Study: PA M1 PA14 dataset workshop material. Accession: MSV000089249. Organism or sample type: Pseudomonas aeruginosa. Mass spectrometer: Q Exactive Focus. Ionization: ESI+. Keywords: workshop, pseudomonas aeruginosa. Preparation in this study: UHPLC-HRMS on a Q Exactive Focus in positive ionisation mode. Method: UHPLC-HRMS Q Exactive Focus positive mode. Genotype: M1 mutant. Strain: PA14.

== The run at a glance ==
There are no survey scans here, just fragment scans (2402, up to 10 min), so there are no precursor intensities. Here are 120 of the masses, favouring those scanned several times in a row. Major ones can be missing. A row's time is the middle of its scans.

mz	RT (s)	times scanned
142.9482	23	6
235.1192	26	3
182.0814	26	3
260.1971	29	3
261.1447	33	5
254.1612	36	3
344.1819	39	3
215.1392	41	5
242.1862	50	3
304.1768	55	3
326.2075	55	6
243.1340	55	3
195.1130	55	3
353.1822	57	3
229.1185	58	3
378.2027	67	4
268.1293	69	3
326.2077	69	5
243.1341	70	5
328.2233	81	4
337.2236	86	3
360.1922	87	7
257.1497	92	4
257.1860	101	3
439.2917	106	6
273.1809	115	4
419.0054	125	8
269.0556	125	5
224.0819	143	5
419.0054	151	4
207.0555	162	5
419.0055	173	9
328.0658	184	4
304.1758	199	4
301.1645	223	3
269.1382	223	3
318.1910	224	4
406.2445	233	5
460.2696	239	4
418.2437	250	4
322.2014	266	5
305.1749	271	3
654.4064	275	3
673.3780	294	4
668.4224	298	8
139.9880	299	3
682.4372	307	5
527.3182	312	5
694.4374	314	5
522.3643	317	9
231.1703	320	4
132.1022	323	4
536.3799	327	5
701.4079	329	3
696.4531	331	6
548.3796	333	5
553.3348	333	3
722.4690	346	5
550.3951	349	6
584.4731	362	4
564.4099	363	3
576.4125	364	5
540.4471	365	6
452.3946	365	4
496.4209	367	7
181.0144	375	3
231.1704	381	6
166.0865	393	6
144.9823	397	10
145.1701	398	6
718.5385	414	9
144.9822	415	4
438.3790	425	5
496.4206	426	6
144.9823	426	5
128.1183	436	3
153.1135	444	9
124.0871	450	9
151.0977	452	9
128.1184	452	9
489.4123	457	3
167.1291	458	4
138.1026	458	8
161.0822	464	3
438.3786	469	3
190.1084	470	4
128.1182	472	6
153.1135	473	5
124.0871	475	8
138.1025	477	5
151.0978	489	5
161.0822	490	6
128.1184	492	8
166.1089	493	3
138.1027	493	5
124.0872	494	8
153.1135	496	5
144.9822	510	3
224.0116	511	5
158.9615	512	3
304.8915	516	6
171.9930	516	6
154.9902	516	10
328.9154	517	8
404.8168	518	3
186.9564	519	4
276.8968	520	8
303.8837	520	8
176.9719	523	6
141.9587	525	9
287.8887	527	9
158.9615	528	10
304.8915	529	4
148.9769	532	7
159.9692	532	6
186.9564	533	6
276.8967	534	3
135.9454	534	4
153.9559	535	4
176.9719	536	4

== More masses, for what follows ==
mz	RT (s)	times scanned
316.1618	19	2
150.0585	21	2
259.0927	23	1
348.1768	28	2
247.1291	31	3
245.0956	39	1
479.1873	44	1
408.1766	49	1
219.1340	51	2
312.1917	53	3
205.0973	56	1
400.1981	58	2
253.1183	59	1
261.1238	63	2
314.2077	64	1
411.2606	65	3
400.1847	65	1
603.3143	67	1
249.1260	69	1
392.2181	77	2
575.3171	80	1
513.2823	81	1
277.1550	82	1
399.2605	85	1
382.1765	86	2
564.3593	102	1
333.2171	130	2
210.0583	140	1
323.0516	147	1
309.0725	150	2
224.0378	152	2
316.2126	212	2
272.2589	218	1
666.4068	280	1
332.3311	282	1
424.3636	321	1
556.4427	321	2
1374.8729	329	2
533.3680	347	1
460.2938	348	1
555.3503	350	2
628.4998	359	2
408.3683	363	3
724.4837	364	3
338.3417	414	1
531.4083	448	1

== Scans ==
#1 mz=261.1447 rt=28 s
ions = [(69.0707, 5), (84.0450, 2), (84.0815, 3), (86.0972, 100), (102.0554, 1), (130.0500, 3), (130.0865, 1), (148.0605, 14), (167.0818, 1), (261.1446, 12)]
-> [M+H]+ of Leu-Glu (C11H20N2O5); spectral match. CC(C)CC(N)C(=O)NC(CCC(=O)O)C(=O)O Could also be Isoleucylglutamate (CCC(C)C(N)C(=O)NC(CCC(=O)O)C(=O)O).
Peak formulas, by exact mass:
  261.1446 C11H21N2O5+ precursor
  148.0605 C5H10NO4+
  130.0865 C6H12NO2+
  130.0500 C5H8NO3+
  102.0554 C4H8NO2+
  86.0972 C5H12N+
  84.0815 C5H10N+
  84.0450 C4H6NO+
  69.0707 C5H9+

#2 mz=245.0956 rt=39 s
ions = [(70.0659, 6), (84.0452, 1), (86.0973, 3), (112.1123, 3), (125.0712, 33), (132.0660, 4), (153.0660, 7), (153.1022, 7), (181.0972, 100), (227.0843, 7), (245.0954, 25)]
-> [M+H]+ of C10H16N2O3S; a weak lead is Cyclo(L-Pro-OMet), C[S+]([O-])CCC1NC(=O)C2CCCN2C1=O or something close to it. Confidence 0.65.
Peak formulas, by exact mass:
  245.0954 C10H17N2O3S+ precursor
  227.0843 C10H15N2O2S+
  181.0972 C9H13N2O2+
  153.1022 C8H13N2O+
  153.0660 C7H9N2O2+
  125.0712 C6H9N2O+
  70.0659 C4H8N+

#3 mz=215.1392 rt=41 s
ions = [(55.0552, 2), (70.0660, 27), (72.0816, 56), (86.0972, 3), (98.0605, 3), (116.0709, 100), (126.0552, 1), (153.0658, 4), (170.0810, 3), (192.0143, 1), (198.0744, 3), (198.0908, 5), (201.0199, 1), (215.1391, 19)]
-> Valylproline, C10H18N2O3, [M+H]+, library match (level 2). SMILES CC(C)C(N)C(=O)N1CCCC1C(=O)O.
Peak formulas, by exact mass:
  215.1391 C10H19N2O3+ precursor
  170.0810 C8H12NO3+
  116.0709 C5H10NO2+ (*N1CCCC1C(=O)O)
  86.0972 C5H12N+
  72.0816 C4H10N+ valine immonium
  70.0660 C4H8N+ pyrrolinium (proline/pyrrolidine immonium)
  55.0552 C4H7+

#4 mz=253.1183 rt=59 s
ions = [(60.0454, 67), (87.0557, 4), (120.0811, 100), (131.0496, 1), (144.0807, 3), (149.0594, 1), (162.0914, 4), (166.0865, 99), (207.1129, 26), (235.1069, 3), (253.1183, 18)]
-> [M+H]+ of C12H16N2O4: Ser-phe, NC(CO)C(=O)NC(Cc1ccccc1)C(=O)O, or an isomer much like it. Confidence 0.94.
Peak formulas, by exact mass:
  253.1183 C12H17N2O4+ precursor
  207.1129 C11H15N2O2+
  166.0865 C9H12NO2+
  162.0914 C10H12NO+
  120.0811 C8H10N+
  87.0557 C3H7N2O+
  60.0454 C2H6NO+

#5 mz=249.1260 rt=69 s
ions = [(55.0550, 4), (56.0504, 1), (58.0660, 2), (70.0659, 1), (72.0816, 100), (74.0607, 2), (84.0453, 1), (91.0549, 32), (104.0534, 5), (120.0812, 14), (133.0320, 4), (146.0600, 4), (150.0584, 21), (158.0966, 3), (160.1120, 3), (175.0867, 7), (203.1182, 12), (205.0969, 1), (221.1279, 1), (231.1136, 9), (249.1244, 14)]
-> [M+H]+ of C10H20N2O3S; a weak lead is CSCCC(NC(=O)C(N)C(C)C)C(=O)O or something close to it. Confidence 0.67.
Peak formulas, by exact mass:
  249.1244 C10H21N2O3S+ precursor
  150.0584 C5H12NO2S+
  120.0812 C8H10N+
  104.0534 C4H10NS+
  91.0549 C7H7+
  72.0816 C4H10N+

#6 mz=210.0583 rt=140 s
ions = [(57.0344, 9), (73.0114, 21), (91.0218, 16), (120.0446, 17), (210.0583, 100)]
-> [M+H]+ of C10H11NO2S; a weak lead is Aerugine, OCC1CSC(c2ccccc2O)=N1 or something close to it. Confidence 0.52.
Peak formulas, by exact mass:
  210.0583 C10H12NO2S+ precursor
  120.0446 C7H6NO+
  91.0218 C3H7OS+
  73.0114 C3H5S+
  57.0344 C3H5O+
Ranked candidates for C10H11NO2S [M+H]+:
  0.45 Aerugine, OCC1CSC(c2ccccc2O)=N1
  0.55 other

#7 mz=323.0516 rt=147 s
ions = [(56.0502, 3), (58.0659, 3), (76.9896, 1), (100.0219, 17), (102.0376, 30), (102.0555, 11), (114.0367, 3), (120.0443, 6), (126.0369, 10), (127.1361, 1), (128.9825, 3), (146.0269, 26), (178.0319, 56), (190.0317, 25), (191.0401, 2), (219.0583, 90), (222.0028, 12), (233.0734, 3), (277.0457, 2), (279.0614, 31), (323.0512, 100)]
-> Likely CN1C(C(=O)O)CSC1c1csc(-c2ccccc2O)n1 (C14H14N2O3S2, [M+H]+). Confidence 0.72.
Peak formulas, by exact mass:
  323.0512 C14H15N2O3S2+ precursor
  219.0583 C11H11N2OS+
  190.0317 C10H8NOS+
  178.0319 C9H8NOS+ (*c1csc(-c2ccccc2O)n1)
  146.0269 C5H8NO2S+ (*C1SCC(C(=O)O)N1C)
  126.0369 C6H8NS+
  120.0443 C7H6NO+
  102.0555 C4H8NO2+
  102.0376 C4H8NS+
  100.0219 C4H6NS+
Ranked candidates for C14H14N2O3S2 [M+H]+:
  0.72 CN1C(C(=O)O)CSC1c1csc(-c2ccccc2O)n1
  0.28 other

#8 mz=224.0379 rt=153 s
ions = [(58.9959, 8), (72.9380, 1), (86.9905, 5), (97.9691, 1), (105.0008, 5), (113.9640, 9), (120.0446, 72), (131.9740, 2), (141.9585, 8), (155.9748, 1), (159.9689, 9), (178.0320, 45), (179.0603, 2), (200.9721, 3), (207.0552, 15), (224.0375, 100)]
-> [M+H]+ of C10H9NO3S: Dihydroaeruginoic acid, O=C(O)C1CSC(c2ccccc2O)=N1. Confidence 0.92. Likely class: Carboxylic acids and derivatives.
Peak formulas, by exact mass:
  224.0375 C10H10NO3S+ precursor
  178.0320 C9H8NOS+
  120.0446 C7H6NO+
  113.9640 C3NO2S+
  105.0008 C3H5O2S+
  86.9905 C3H3OS+
  58.9959 C2H3S+
Ranked candidates for C10H9NO3S [M+H]+:
  0.92 Dihydroaeruginoic acid, O=C(O)C1CSC(c2ccccc2O)=N1
  0.08 other

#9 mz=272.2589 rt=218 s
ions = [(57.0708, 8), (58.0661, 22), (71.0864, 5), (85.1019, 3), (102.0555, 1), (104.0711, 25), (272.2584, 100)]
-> [M+H]+ of C16H33NO2; probably 2-(Dodecyldimethylammonio)acetate, CCCCCCCCCCCC[N+](C)(C)CC(=O)[O-] or a near isomer. Confidence 0.82. Likely class: Carboxylic acids and derivatives.
Peak formulas, by exact mass:
  272.2584 C16H34NO2+ precursor
  104.0711 C4H10NO2+
  85.1019 C6H13+
  71.0864 C5H11+
  58.0661 C3H8N+
  57.0708 C4H9+

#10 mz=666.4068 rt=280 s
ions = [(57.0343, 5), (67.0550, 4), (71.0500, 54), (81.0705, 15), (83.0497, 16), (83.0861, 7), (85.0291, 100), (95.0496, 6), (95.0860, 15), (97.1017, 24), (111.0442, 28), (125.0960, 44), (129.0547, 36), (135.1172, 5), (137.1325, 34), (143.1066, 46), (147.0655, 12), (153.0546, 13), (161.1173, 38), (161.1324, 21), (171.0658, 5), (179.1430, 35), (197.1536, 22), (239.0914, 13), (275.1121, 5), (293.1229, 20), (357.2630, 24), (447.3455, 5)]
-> [M+NH4]+ of C32H56O13; a weak lead is CCCCCCC=CCC(CC(=O)O)OC(=O)CC(CCCCC)OC1OC(C)C(O)C(O)C1OC1OC(C)C(O)C(O)C1O or something close to it. Confidence 0.50.
Peak formulas, by exact mass:
  293.1229 C12H21O8+
  275.1121 C12H19O7+
  239.0914 C12H15O5+
  197.1536 C12H21O2+
  179.1430 C12H19O+
  171.0658 C8H11O4+
  161.1324 C12H17+
  161.1173 C8H17O3+
  153.0546 C8H9O3+
  147.0655 C6H11O4+
  143.1066 C8H15O2+
  137.1325 C10H17+
  135.1172 C10H15+
  129.0547 C6H9O3+
  125.0960 C8H13O+
  111.0442 C6H7O2+
  97.1017 C7H13+
  95.0860 C7H11+
  95.0496 C6H7O+
  85.0291 C4H5O2+
  83.0861 C6H11+
  83.0497 C5H7O+
  81.0705 C6H9+
  71.0500 C4H7O+
  67.0550 C5H7+
  57.0343 C3H5O+
Ranked candidates for C32H56O13 [M+NH4]+:
  0.15 CCCCCCC=CCC(CC(=O)O)OC(=O)CC(CCCCC)OC1OC(C)C(O)C(O)C1OC1OC(C)C(O)C(O)C1O
  0.85 other

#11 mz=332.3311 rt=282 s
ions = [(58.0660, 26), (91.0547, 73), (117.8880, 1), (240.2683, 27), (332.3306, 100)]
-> [M]+ of C23H42N: Benzyl-dimethyl-tetradecylammonium, CCCCCCCCCCCCCC[N+](C)(C)Cc1ccccc1, or an isomer much like it. Confidence 0.97.
Peak formulas, by exact mass:
  332.3306 C23H42N+ precursor
  240.2683 C16H34N+
  91.0547 C7H7+
  58.0660 C3H8N+

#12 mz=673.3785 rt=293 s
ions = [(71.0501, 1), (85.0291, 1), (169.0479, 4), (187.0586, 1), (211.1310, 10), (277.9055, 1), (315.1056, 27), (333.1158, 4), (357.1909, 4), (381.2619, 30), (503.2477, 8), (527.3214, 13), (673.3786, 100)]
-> [M+Na]+ of C32H58O13; a weak lead is Rha-Rha-C10-C10, CCCCCCCC(CC(=O)O)OC(=O)CC(CCCCCCC)OC1OC(C)C(O)C(O)C1OC1OC(C)C(O)C(O)C1O or something close to it. Confidence 0.66.
Peak formulas, by exact mass:
  673.3786 C32H58NaO13+ precursor
  503.2477 C22H40NaO11+
  381.2619 C20H38NaO5+
  357.1909 C18H29O7+
  333.1158 C12H22NaO9+
  315.1056 C12H20NaO8+
  211.1310 C10H20NaO3+
  169.0479 C6H10NaO4+

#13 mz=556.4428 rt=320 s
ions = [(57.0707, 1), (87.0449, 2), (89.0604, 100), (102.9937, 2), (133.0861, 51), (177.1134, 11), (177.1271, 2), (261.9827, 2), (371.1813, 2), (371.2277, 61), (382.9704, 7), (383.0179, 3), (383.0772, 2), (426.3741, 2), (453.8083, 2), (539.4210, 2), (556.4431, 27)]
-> [M+NH4]+ of C28H58O9; probably Octaethylene glycol monododecyl ether, CCCCCCCCCCCCOCCOCCOCCOCCOCCOCCOCCOCCO or a near isomer. Confidence 0.74.
Peak formulas, by exact mass:
  556.4431 C28H62NO9+ precursor
  371.2277 C16H35O9+
  177.1134 C8H17O4+
  133.0861 C6H13O3+
  89.0604 C4H9O2+

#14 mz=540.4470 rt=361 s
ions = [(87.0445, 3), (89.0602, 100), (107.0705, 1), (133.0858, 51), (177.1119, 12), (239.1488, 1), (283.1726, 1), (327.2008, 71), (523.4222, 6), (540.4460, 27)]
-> [M+NH4]+ of C28H58O8; a weak lead is CCCCCCCCCCCCCCOCCOCCOCCOCCOCCOCCOCCO or something close to it. Confidence 0.61. Likely class: Organooxygen compounds.
Peak formulas, by exact mass:
  540.4460 C28H62NO8+ precursor
  523.4222 C28H59O8+

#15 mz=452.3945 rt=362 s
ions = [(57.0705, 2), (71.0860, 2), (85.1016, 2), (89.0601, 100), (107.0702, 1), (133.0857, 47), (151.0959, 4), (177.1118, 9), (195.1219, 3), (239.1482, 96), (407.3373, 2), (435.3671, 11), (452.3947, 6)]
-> [M+NH4]+ of C24H50O6; probably CCCCCCCCCCCCCCOCCOCCOCCOCCOCCO or a near isomer. Confidence 0.75.

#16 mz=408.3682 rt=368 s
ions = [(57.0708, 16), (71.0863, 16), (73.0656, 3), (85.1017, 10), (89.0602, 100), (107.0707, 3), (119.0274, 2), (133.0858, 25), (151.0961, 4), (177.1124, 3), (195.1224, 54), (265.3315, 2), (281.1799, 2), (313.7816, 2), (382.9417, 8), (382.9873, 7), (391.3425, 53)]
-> [M+NH4]+ of C22H46O5; a weak lead is 2-[2-[2-(2-tetradecoxyethoxy)ethoxy]ethoxy]ethanol, CCCCCCCCCCCCCCOCCOCCOCCOCCO or something close to it. Confidence 0.69. Likely class: Organooxygen compounds.
Peak formulas, by exact mass:
  391.3425 C22H47O5+
  195.1224 C8H19O5+
  85.1017 C6H13+
  71.0863 C5H11+
  57.0708 C4H9+

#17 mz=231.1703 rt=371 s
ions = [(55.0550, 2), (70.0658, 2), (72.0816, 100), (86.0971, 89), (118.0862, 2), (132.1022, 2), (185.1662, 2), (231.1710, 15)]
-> ValylIsoleucine, C11H22N2O3, [M+H]+, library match (level 2). SMILES OC(=O)C(NC(=O)C(N)C(C)C)C(C)CC Regioisomers cannot be ruled out by MS2.
Peak formulas, by exact mass:
  231.1710 C11H23N2O3+ precursor
  185.1662 C10H21N2O+
  132.1022 C6H14NO2+
  86.0971 C5H12N+
  72.0816 C4H10N+
  70.0658 C4H8N+
  55.0550 C4H7+

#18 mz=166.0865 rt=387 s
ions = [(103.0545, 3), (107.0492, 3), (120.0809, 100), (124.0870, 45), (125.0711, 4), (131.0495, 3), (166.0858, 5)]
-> [M+H]+ of C9H11NO2: Phenylalanine, NC(Cc1ccccc1)C(=O)O. Confidence 0.90.
Peak formulas, by exact mass:
  166.0858 C9H12NO2+ precursor
  120.0809 C8H10N+ phenylalanine immonium
Ranked candidates for C9H11NO2 [M+H]+:
  0.90 Phenylalanine, NC(Cc1ccccc1)C(=O)O
  0.10 other

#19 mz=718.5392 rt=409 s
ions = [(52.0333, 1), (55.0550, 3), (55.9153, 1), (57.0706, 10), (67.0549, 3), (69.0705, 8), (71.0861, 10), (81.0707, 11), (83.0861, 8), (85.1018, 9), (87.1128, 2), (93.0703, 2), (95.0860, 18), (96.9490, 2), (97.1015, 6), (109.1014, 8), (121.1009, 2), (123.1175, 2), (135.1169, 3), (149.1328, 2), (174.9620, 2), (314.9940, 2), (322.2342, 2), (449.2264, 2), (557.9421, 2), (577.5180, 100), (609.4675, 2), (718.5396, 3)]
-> Level 3: PE 34:1 | C39H76NO8P | [M+H]+.
Peak formulas, by exact mass:
  718.5396 C39H77NO8P+ precursor
  109.1014 C8H13+
  97.1015 C7H13+
  95.0860 C7H11+
  85.1018 C6H13+
  83.0861 C6H11+
  81.0707 C6H9+
  71.0861 C5H11+
  69.0705 C5H9+
  57.0706 C4H9+

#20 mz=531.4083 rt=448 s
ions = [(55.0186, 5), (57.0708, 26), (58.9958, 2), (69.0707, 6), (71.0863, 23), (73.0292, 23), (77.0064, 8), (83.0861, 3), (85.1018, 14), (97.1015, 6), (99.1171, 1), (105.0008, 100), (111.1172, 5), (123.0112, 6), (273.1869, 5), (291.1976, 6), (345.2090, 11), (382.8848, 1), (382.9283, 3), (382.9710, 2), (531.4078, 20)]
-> [M+H]+ of C30H58O5S; probably CCCCCCCCCCCCOC(=O)CCSCCC(=O)OCCCCCCC(O)CCCCC or a near isomer. Confidence 0.87.
Peak formulas, by exact mass:
  531.4078 C30H59O5S+ precursor
  345.2090 C18H33O4S+
  123.0112 C3H7O3S+
  111.1172 C8H15+
  105.0008 C3H5O2S+
  97.1015 C7H13+
  85.1018 C6H13+
  77.0064 C2H5OS+
  73.0292 C3H5O2+
  71.0863 C5H11+
  69.0707 C5H9+
  57.0708 C4H9+
  55.0186 C3H3O+

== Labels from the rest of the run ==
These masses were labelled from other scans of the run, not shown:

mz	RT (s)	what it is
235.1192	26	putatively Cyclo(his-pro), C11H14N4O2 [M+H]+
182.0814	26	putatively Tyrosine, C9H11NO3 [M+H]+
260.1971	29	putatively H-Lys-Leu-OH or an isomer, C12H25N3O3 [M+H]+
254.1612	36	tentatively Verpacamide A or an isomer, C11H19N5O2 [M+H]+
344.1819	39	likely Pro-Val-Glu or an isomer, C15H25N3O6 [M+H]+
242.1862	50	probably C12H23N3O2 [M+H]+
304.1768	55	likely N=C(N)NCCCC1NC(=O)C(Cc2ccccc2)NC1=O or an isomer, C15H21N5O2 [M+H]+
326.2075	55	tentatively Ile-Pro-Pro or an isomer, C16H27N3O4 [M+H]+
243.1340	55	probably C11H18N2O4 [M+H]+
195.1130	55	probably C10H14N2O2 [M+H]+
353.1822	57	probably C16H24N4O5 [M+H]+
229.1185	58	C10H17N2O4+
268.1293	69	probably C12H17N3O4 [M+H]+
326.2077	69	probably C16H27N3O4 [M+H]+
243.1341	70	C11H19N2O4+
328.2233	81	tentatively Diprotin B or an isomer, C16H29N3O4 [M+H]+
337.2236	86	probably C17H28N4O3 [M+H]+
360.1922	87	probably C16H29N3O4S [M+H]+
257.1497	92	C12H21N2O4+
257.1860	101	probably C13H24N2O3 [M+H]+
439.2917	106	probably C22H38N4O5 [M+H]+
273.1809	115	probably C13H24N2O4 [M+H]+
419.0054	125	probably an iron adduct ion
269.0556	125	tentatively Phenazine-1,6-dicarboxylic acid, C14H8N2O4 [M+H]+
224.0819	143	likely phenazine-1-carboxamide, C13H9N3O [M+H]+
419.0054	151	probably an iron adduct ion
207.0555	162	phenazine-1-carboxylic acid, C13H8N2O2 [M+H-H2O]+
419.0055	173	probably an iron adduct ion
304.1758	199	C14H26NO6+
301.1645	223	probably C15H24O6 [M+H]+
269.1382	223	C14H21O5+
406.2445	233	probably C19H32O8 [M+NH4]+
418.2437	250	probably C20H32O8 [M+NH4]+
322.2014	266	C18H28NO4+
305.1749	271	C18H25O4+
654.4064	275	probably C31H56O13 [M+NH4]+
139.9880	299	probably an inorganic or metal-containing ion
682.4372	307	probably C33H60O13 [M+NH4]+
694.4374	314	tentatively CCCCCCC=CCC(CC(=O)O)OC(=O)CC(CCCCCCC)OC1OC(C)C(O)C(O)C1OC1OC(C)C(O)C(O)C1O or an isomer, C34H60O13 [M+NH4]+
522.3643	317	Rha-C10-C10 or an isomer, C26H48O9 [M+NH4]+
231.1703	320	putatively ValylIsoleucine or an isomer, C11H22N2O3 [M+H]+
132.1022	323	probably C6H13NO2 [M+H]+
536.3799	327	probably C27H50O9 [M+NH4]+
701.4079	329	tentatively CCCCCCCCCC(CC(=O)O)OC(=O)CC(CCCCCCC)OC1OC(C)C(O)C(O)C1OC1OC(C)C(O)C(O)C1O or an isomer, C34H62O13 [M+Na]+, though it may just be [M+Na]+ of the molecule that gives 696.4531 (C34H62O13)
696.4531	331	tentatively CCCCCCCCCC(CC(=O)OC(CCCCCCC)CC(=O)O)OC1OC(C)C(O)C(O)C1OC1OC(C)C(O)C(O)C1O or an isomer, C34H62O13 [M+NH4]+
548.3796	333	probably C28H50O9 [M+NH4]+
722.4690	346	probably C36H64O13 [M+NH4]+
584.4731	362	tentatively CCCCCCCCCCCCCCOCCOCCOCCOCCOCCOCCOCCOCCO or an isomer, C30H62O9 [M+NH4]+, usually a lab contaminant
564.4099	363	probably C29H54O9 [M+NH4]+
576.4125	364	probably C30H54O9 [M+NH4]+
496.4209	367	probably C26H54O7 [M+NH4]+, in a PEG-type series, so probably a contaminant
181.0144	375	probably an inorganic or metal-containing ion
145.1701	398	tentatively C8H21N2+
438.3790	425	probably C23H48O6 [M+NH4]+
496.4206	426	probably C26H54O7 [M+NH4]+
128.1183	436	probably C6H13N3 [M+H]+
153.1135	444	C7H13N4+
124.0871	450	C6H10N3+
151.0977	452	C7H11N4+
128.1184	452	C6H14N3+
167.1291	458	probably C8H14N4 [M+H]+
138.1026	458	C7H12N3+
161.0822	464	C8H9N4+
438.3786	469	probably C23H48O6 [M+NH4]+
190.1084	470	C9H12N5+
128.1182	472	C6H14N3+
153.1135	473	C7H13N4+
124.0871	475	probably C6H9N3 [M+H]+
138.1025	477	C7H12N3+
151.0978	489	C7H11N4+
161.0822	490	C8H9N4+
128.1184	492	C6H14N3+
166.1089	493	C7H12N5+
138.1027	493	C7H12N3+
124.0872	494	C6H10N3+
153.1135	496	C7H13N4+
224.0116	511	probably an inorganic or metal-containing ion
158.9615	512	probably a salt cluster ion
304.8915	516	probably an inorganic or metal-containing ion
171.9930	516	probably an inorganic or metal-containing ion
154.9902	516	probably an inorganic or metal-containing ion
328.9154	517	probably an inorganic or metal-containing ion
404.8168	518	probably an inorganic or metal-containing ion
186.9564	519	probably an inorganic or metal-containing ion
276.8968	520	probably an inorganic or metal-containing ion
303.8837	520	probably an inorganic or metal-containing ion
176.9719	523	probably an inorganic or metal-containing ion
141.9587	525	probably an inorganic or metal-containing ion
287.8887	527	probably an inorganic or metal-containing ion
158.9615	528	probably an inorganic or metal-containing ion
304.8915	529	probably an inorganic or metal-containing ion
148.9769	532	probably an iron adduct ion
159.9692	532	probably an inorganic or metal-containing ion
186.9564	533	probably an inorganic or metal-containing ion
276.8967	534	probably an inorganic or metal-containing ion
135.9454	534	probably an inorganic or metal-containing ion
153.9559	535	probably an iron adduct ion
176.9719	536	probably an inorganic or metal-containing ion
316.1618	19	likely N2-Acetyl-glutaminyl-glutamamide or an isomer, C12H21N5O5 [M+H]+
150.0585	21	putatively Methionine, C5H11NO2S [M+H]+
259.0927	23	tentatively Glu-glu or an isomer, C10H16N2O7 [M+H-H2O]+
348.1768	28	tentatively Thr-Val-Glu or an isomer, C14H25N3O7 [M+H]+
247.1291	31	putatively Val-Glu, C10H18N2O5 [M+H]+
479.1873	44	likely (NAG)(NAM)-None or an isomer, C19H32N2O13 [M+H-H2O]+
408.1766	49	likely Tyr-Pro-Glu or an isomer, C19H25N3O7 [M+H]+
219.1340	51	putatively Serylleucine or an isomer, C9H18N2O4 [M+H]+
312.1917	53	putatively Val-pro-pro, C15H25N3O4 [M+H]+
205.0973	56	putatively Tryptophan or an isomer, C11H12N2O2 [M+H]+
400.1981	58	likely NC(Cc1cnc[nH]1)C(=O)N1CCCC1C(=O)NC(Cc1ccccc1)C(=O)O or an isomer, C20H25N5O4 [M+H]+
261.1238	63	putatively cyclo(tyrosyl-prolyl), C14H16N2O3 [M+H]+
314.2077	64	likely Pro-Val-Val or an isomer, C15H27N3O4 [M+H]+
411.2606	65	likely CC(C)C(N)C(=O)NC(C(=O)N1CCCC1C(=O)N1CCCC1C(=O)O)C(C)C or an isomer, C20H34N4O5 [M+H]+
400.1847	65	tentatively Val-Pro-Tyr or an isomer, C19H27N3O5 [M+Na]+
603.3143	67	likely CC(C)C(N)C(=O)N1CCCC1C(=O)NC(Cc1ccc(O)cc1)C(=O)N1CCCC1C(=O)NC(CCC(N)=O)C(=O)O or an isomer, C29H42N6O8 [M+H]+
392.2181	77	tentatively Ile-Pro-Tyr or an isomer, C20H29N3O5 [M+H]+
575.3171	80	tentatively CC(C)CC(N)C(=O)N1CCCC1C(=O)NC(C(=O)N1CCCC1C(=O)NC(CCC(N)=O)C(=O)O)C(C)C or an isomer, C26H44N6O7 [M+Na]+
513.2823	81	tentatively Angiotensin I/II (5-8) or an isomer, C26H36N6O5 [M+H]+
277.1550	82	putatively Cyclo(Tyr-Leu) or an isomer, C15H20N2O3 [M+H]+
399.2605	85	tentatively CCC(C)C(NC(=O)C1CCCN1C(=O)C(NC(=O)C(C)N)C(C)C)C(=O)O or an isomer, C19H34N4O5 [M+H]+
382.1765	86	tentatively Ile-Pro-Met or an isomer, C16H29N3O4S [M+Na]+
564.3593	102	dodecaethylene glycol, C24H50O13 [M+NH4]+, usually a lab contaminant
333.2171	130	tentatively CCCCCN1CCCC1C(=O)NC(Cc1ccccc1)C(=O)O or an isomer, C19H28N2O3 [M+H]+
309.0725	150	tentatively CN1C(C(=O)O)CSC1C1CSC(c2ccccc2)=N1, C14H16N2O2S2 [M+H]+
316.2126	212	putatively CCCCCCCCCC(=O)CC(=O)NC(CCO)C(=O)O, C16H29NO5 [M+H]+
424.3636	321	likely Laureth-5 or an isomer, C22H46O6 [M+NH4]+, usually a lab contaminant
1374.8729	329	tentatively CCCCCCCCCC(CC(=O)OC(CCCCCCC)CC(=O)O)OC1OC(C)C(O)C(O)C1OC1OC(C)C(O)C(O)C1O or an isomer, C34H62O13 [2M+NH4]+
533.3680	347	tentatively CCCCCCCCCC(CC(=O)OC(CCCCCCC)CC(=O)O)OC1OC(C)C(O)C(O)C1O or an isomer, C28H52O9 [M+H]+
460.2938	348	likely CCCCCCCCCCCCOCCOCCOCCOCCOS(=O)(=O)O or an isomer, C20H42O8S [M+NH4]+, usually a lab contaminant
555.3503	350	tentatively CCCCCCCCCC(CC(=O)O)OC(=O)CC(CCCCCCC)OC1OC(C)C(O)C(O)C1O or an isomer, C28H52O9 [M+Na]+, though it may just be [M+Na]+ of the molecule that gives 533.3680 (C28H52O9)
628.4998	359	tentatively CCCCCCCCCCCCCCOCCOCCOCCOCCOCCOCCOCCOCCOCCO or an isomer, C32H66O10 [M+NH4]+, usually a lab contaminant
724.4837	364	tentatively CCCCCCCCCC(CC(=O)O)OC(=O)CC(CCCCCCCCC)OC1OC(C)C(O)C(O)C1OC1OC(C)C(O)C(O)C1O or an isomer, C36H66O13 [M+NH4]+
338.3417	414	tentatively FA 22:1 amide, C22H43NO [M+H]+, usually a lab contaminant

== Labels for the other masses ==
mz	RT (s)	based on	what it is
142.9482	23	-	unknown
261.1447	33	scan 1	putatively Leu-Glu or an isomer, C11H20N2O5 [M+H]+
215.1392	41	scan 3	putatively Valylproline, C10H18N2O3 [M+H]+
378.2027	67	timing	probably [M+H]+ of the molecule that gives 400.1847 (tentatively Val-Pro-Tyr or an isomer)
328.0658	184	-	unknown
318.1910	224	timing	probably [M+NH4]+ of the molecule that gives 301.1645 (C15H24O6)
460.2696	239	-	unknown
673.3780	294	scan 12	tentatively Rha-Rha-C10-C10 or an isomer, C32H58O13 [M+Na]+
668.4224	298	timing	probably [M+NH4]+ of the molecule that gives 673.3780 (tentatively Rha-Rha-C10-C10 or an isomer)
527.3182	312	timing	probably [M+Na]+ of the molecule that gives 522.3643 (Rha-C10-C10 or an isomer)
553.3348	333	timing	probably [M+Na]+ of the molecule that gives 548.3796 (C28H50O9)
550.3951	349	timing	probably [M+NH4]+ of the molecule that gives 533.3680 (C28H52O9)
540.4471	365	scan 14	tentatively CCCCCCCCCCCCCCOCCOCCOCCOCCOCCOCCOCCO or an isomer, C28H58O8 [M+NH4]+, usually a lab contaminant
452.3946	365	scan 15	likely CCCCCCCCCCCCCCOCCOCCOCCOCCOCCO or an isomer, C24H50O6 [M+NH4]+, usually a lab contaminant
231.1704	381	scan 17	putatively ValylIsoleucine or an isomer, C11H22N2O3 [M+H]+
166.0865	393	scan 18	Phenylalanine, C9H11NO2 [M+H]+
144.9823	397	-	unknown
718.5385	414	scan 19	PE 34:1, C39H76NO8P [M+H]+
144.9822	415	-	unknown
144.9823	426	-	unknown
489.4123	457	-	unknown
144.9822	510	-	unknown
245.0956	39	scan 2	tentatively Cyclo(L-Pro-OMet) or an isomer, C10H16N2O3S [M+H]+
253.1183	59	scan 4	Ser-phe or an isomer, C12H16N2O4 [M+H]+
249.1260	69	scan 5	tentatively CSCCC(NC(=O)C(N)C(C)C)C(=O)O or an isomer, C10H20N2O3S [M+H]+
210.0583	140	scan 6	tentatively Aerugine or an isomer, C10H11NO2S [M+H]+
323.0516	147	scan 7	likely CN1C(C(=O)O)CSC1c1csc(-c2ccccc2O)n1, C14H14N2O3S2 [M+H]+
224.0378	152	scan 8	Dihydroaeruginoic acid, C10H9NO3S [M+H]+
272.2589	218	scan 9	likely 2-(Dodecyldimethylammonio)acetate or an isomer, C16H33NO2 [M+H]+, usually a lab contaminant
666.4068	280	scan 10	tentatively CCCCCCC=CCC(CC(=O)O)OC(=O)CC(CCCCC)OC1OC(C)C(O)C(O)C1OC1OC(C)C(O)C(O)C1O or an isomer, C32H56O13 [M+NH4]+
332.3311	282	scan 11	Benzyl-dimethyl-tetradecylammonium or an isomer, C23H42N [M]+, usually a lab contaminant
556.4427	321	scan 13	likely Octaethylene glycol monododecyl ether or an isomer, C28H58O9 [M+NH4]+, usually a lab contaminant
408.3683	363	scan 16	tentatively 2-[2-[2-(2-tetradecoxyethoxy)ethoxy]ethoxy]ethanol or an isomer, C22H46O5 [M+NH4]+, usually a lab contaminant
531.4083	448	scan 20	likely CCCCCCCCCCCCOC(=O)CCSCCC(=O)OCCCCCCC(O)CCCCC or an isomer, C30H58O5S [M+H]+, usually a lab contaminant

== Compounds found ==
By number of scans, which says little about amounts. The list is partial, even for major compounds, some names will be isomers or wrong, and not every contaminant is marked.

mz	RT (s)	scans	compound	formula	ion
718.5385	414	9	PE 34:1	C39H76NO8P	[M+H]+
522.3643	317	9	Rha-C10-C10 or an isomer	C26H48O9	[M+NH4]+
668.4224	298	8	tentatively Rha-Rha-C10-C10 or an isomer	C32H58O13	probably [M+NH4]+
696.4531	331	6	tentatively CCCCCCCCCC(CC(=O)OC(CCCCCCC)CC(=O)O)OC1OC(C)C(O)C(O)C1OC1OC(C)C(O)C(O)C1O or an isomer	C34H62O13	[M+NH4]+
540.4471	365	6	tentatively CCCCCCCCCCCCCCOCCOCCOCCOCCOCCOCCOCCO or an isomer, usually a lab contaminant	C28H58O8	[M+NH4]+
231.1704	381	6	putatively ValylIsoleucine or an isomer	C11H22N2O3	[M+H]+
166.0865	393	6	Phenylalanine	C9H11NO2	[M+H]+
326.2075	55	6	tentatively Ile-Pro-Pro or an isomer	C16H27N3O4	[M+H]+
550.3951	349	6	tentatively CCCCCCCCCC(CC(=O)OC(CCCCCCC)CC(=O)O)OC1OC(C)C(O)C(O)C1O or an isomer	C28H52O9	probably [M+NH4]+
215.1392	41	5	putatively Valylproline	C10H18N2O3	[M+H]+
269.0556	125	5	tentatively Phenazine-1,6-dicarboxylic acid	C14H8N2O4	[M+H]+
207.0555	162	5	phenazine-1-carboxylic acid	C13H8N2O2	[M+H-H2O]+
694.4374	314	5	tentatively CCCCCCC=CCC(CC(=O)O)OC(=O)CC(CCCCCCC)OC1OC(C)C(O)C(O)C1OC1OC(C)C(O)C(O)C1O or an isomer	C34H60O13	[M+NH4]+
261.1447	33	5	putatively Leu-Glu or an isomer	C11H20N2O5	[M+H]+
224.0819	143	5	likely phenazine-1-carboxamide	C13H9N3O	[M+H]+
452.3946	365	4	likely CCCCCCCCCCCCCCOCCOCCOCCOCCOCCO or an isomer, usually a lab contaminant	C24H50O6	[M+NH4]+
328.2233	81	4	tentatively Diprotin B or an isomer	C16H29N3O4	[M+H]+
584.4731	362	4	tentatively CCCCCCCCCCCCCCOCCOCCOCCOCCOCCOCCOCCOCCO or an isomer, usually a lab contaminant	C30H62O9	[M+NH4]+
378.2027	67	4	tentatively Val-Pro-Tyr or an isomer	C19H27N3O5	probably [M+H]+
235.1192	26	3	putatively Cyclo(his-pro)	C11H14N4O2	[M+H]+
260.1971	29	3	putatively H-Lys-Leu-OH or an isomer	C12H25N3O3	[M+H]+
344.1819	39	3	likely Pro-Val-Glu or an isomer	C15H25N3O6	[M+H]+
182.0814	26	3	putatively Tyrosine	C9H11NO3	[M+H]+
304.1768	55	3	likely N=C(N)NCCCC1NC(=O)C(Cc2ccccc2)NC1=O or an isomer	C15H21N5O2	[M+H]+
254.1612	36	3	tentatively Verpacamide A or an isomer	C11H19N5O2	[M+H]+
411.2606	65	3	likely CC(C)C(N)C(=O)NC(C(=O)N1CCCC1C(=O)N1CCCC1C(=O)O)C(C)C or an isomer	C20H34N4O5	[M+H]+
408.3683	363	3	tentatively 2-[2-[2-(2-tetradecoxyethoxy)ethoxy]ethoxy]ethanol or an isomer, usually a lab contaminant	C22H46O5	[M+NH4]+
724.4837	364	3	tentatively CCCCCCCCCC(CC(=O)O)OC(=O)CC(CCCCCCCCC)OC1OC(C)C(O)C(O)C1OC1OC(C)C(O)C(O)C1O or an isomer	C36H66O13	[M+NH4]+
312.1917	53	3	putatively Val-pro-pro	C15H25N3O4	[M+H]+
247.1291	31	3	putatively Val-Glu	C10H18N2O5	[M+H]+
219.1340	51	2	putatively Serylleucine or an isomer	C9H18N2O4	[M+H]+
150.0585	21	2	putatively Methionine	C5H11NO2S	[M+H]+
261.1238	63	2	putatively cyclo(tyrosyl-prolyl)	C14H16N2O3	[M+H]+
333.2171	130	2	tentatively CCCCCN1CCCC1C(=O)NC(Cc1ccccc1)C(=O)O or an isomer	C19H28N2O3	[M+H]+
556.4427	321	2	likely Octaethylene glycol monododecyl ether or an isomer, usually a lab contaminant	C28H58O9	[M+NH4]+
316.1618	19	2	likely N2-Acetyl-glutaminyl-glutamamide or an isomer	C12H21N5O5	[M+H]+
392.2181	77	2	tentatively Ile-Pro-Tyr or an isomer	C20H29N3O5	[M+H]+
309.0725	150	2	tentatively CN1C(C(=O)O)CSC1C1CSC(c2ccccc2)=N1	C14H16N2O2S2	[M+H]+
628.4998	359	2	tentatively CCCCCCCCCCCCCCOCCOCCOCCOCCOCCOCCOCCOCCOCCO or an isomer, usually a lab contaminant	C32H66O10	[M+NH4]+
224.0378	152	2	Dihydroaeruginoic acid	C10H9NO3S	[M+H]+
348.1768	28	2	tentatively Thr-Val-Glu or an isomer	C14H25N3O7	[M+H]+
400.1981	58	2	likely NC(Cc1cnc[nH]1)C(=O)N1CCCC1C(=O)NC(Cc1ccccc1)C(=O)O or an isomer	C20H25N5O4	[M+H]+
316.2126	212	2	putatively CCCCCCCCCC(=O)CC(=O)NC(CCO)C(=O)O	C16H29NO5	[M+H]+
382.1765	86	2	tentatively Ile-Pro-Met or an isomer	C16H29N3O4S	[M+Na]+
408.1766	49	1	likely Tyr-Pro-Glu or an isomer	C19H25N3O7	[M+H]+
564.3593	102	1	dodecaethylene glycol, usually a lab contaminant	C24H50O13	[M+NH4]+
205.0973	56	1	putatively Tryptophan or an isomer	C11H12N2O2	[M+H]+
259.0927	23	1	tentatively Glu-glu or an isomer	C10H16N2O7	[M+H-H2O]+
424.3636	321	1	likely Laureth-5 or an isomer, usually a lab contaminant	C22H46O6	[M+NH4]+
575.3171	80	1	tentatively CC(C)CC(N)C(=O)N1CCCC1C(=O)NC(C(=O)N1CCCC1C(=O)NC(CCC(N)=O)C(=O)O)C(C)C or an isomer	C26H44N6O7	[M+Na]+
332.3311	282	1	Benzyl-dimethyl-tetradecylammonium or an isomer, usually a lab contaminant	C23H42N	[M]+
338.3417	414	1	tentatively FA 22:1 amide, usually a lab contaminant	C22H43NO	[M+H]+
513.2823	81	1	tentatively Angiotensin I/II (5-8) or an isomer	C26H36N6O5	[M+H]+
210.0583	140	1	tentatively Aerugine or an isomer	C10H11NO2S	[M+H]+
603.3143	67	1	likely CC(C)C(N)C(=O)N1CCCC1C(=O)NC(Cc1ccc(O)cc1)C(=O)N1CCCC1C(=O)NC(CCC(N)=O)C(=O)O or an isomer	C29H42N6O8	[M+H]+
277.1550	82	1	putatively Cyclo(Tyr-Leu) or an isomer	C15H20N2O3	[M+H]+
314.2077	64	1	likely Pro-Val-Val or an isomer	C15H27N3O4	[M+H]+
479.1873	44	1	likely (NAG)(NAM)-None or an isomer	C19H32N2O13	[M+H-H2O]+
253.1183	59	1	Ser-phe or an isomer	C12H16N2O4	[M+H]+
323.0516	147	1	likely CN1C(C(=O)O)CSC1c1csc(-c2ccccc2O)n1	C14H14N2O3S2	[M+H]+
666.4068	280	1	tentatively CCCCCCC=CCC(CC(=O)O)OC(=O)CC(CCCCC)OC1OC(C)C(O)C(O)C1OC1OC(C)C(O)C(O)C1O or an isomer	C32H56O13	[M+NH4]+
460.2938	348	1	likely CCCCCCCCCCCCOCCOCCOCCOCCOS(=O)(=O)O or an isomer, usually a lab contaminant	C20H42O8S	[M+NH4]+
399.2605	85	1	tentatively CCC(C)C(NC(=O)C1CCCN1C(=O)C(NC(=O)C(C)N)C(C)C)C(=O)O or an isomer	C19H34N4O5	[M+H]+
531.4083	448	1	likely CCCCCCCCCCCCOC(=O)CCSCCC(=O)OCCCCCCC(O)CCCCC or an isomer, usually a lab contaminant	C30H58O5S	[M+H]+
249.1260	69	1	tentatively CSCCC(NC(=O)C(N)C(C)C)C(=O)O or an isomer	C10H20N2O3S	[M+H]+
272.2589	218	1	likely 2-(Dodecyldimethylammonio)acetate or an isomer, usually a lab contaminant	C16H33NO2	[M+H]+
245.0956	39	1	tentatively Cyclo(L-Pro-OMet) or an isomer	C10H16N2O3S	[M+H]+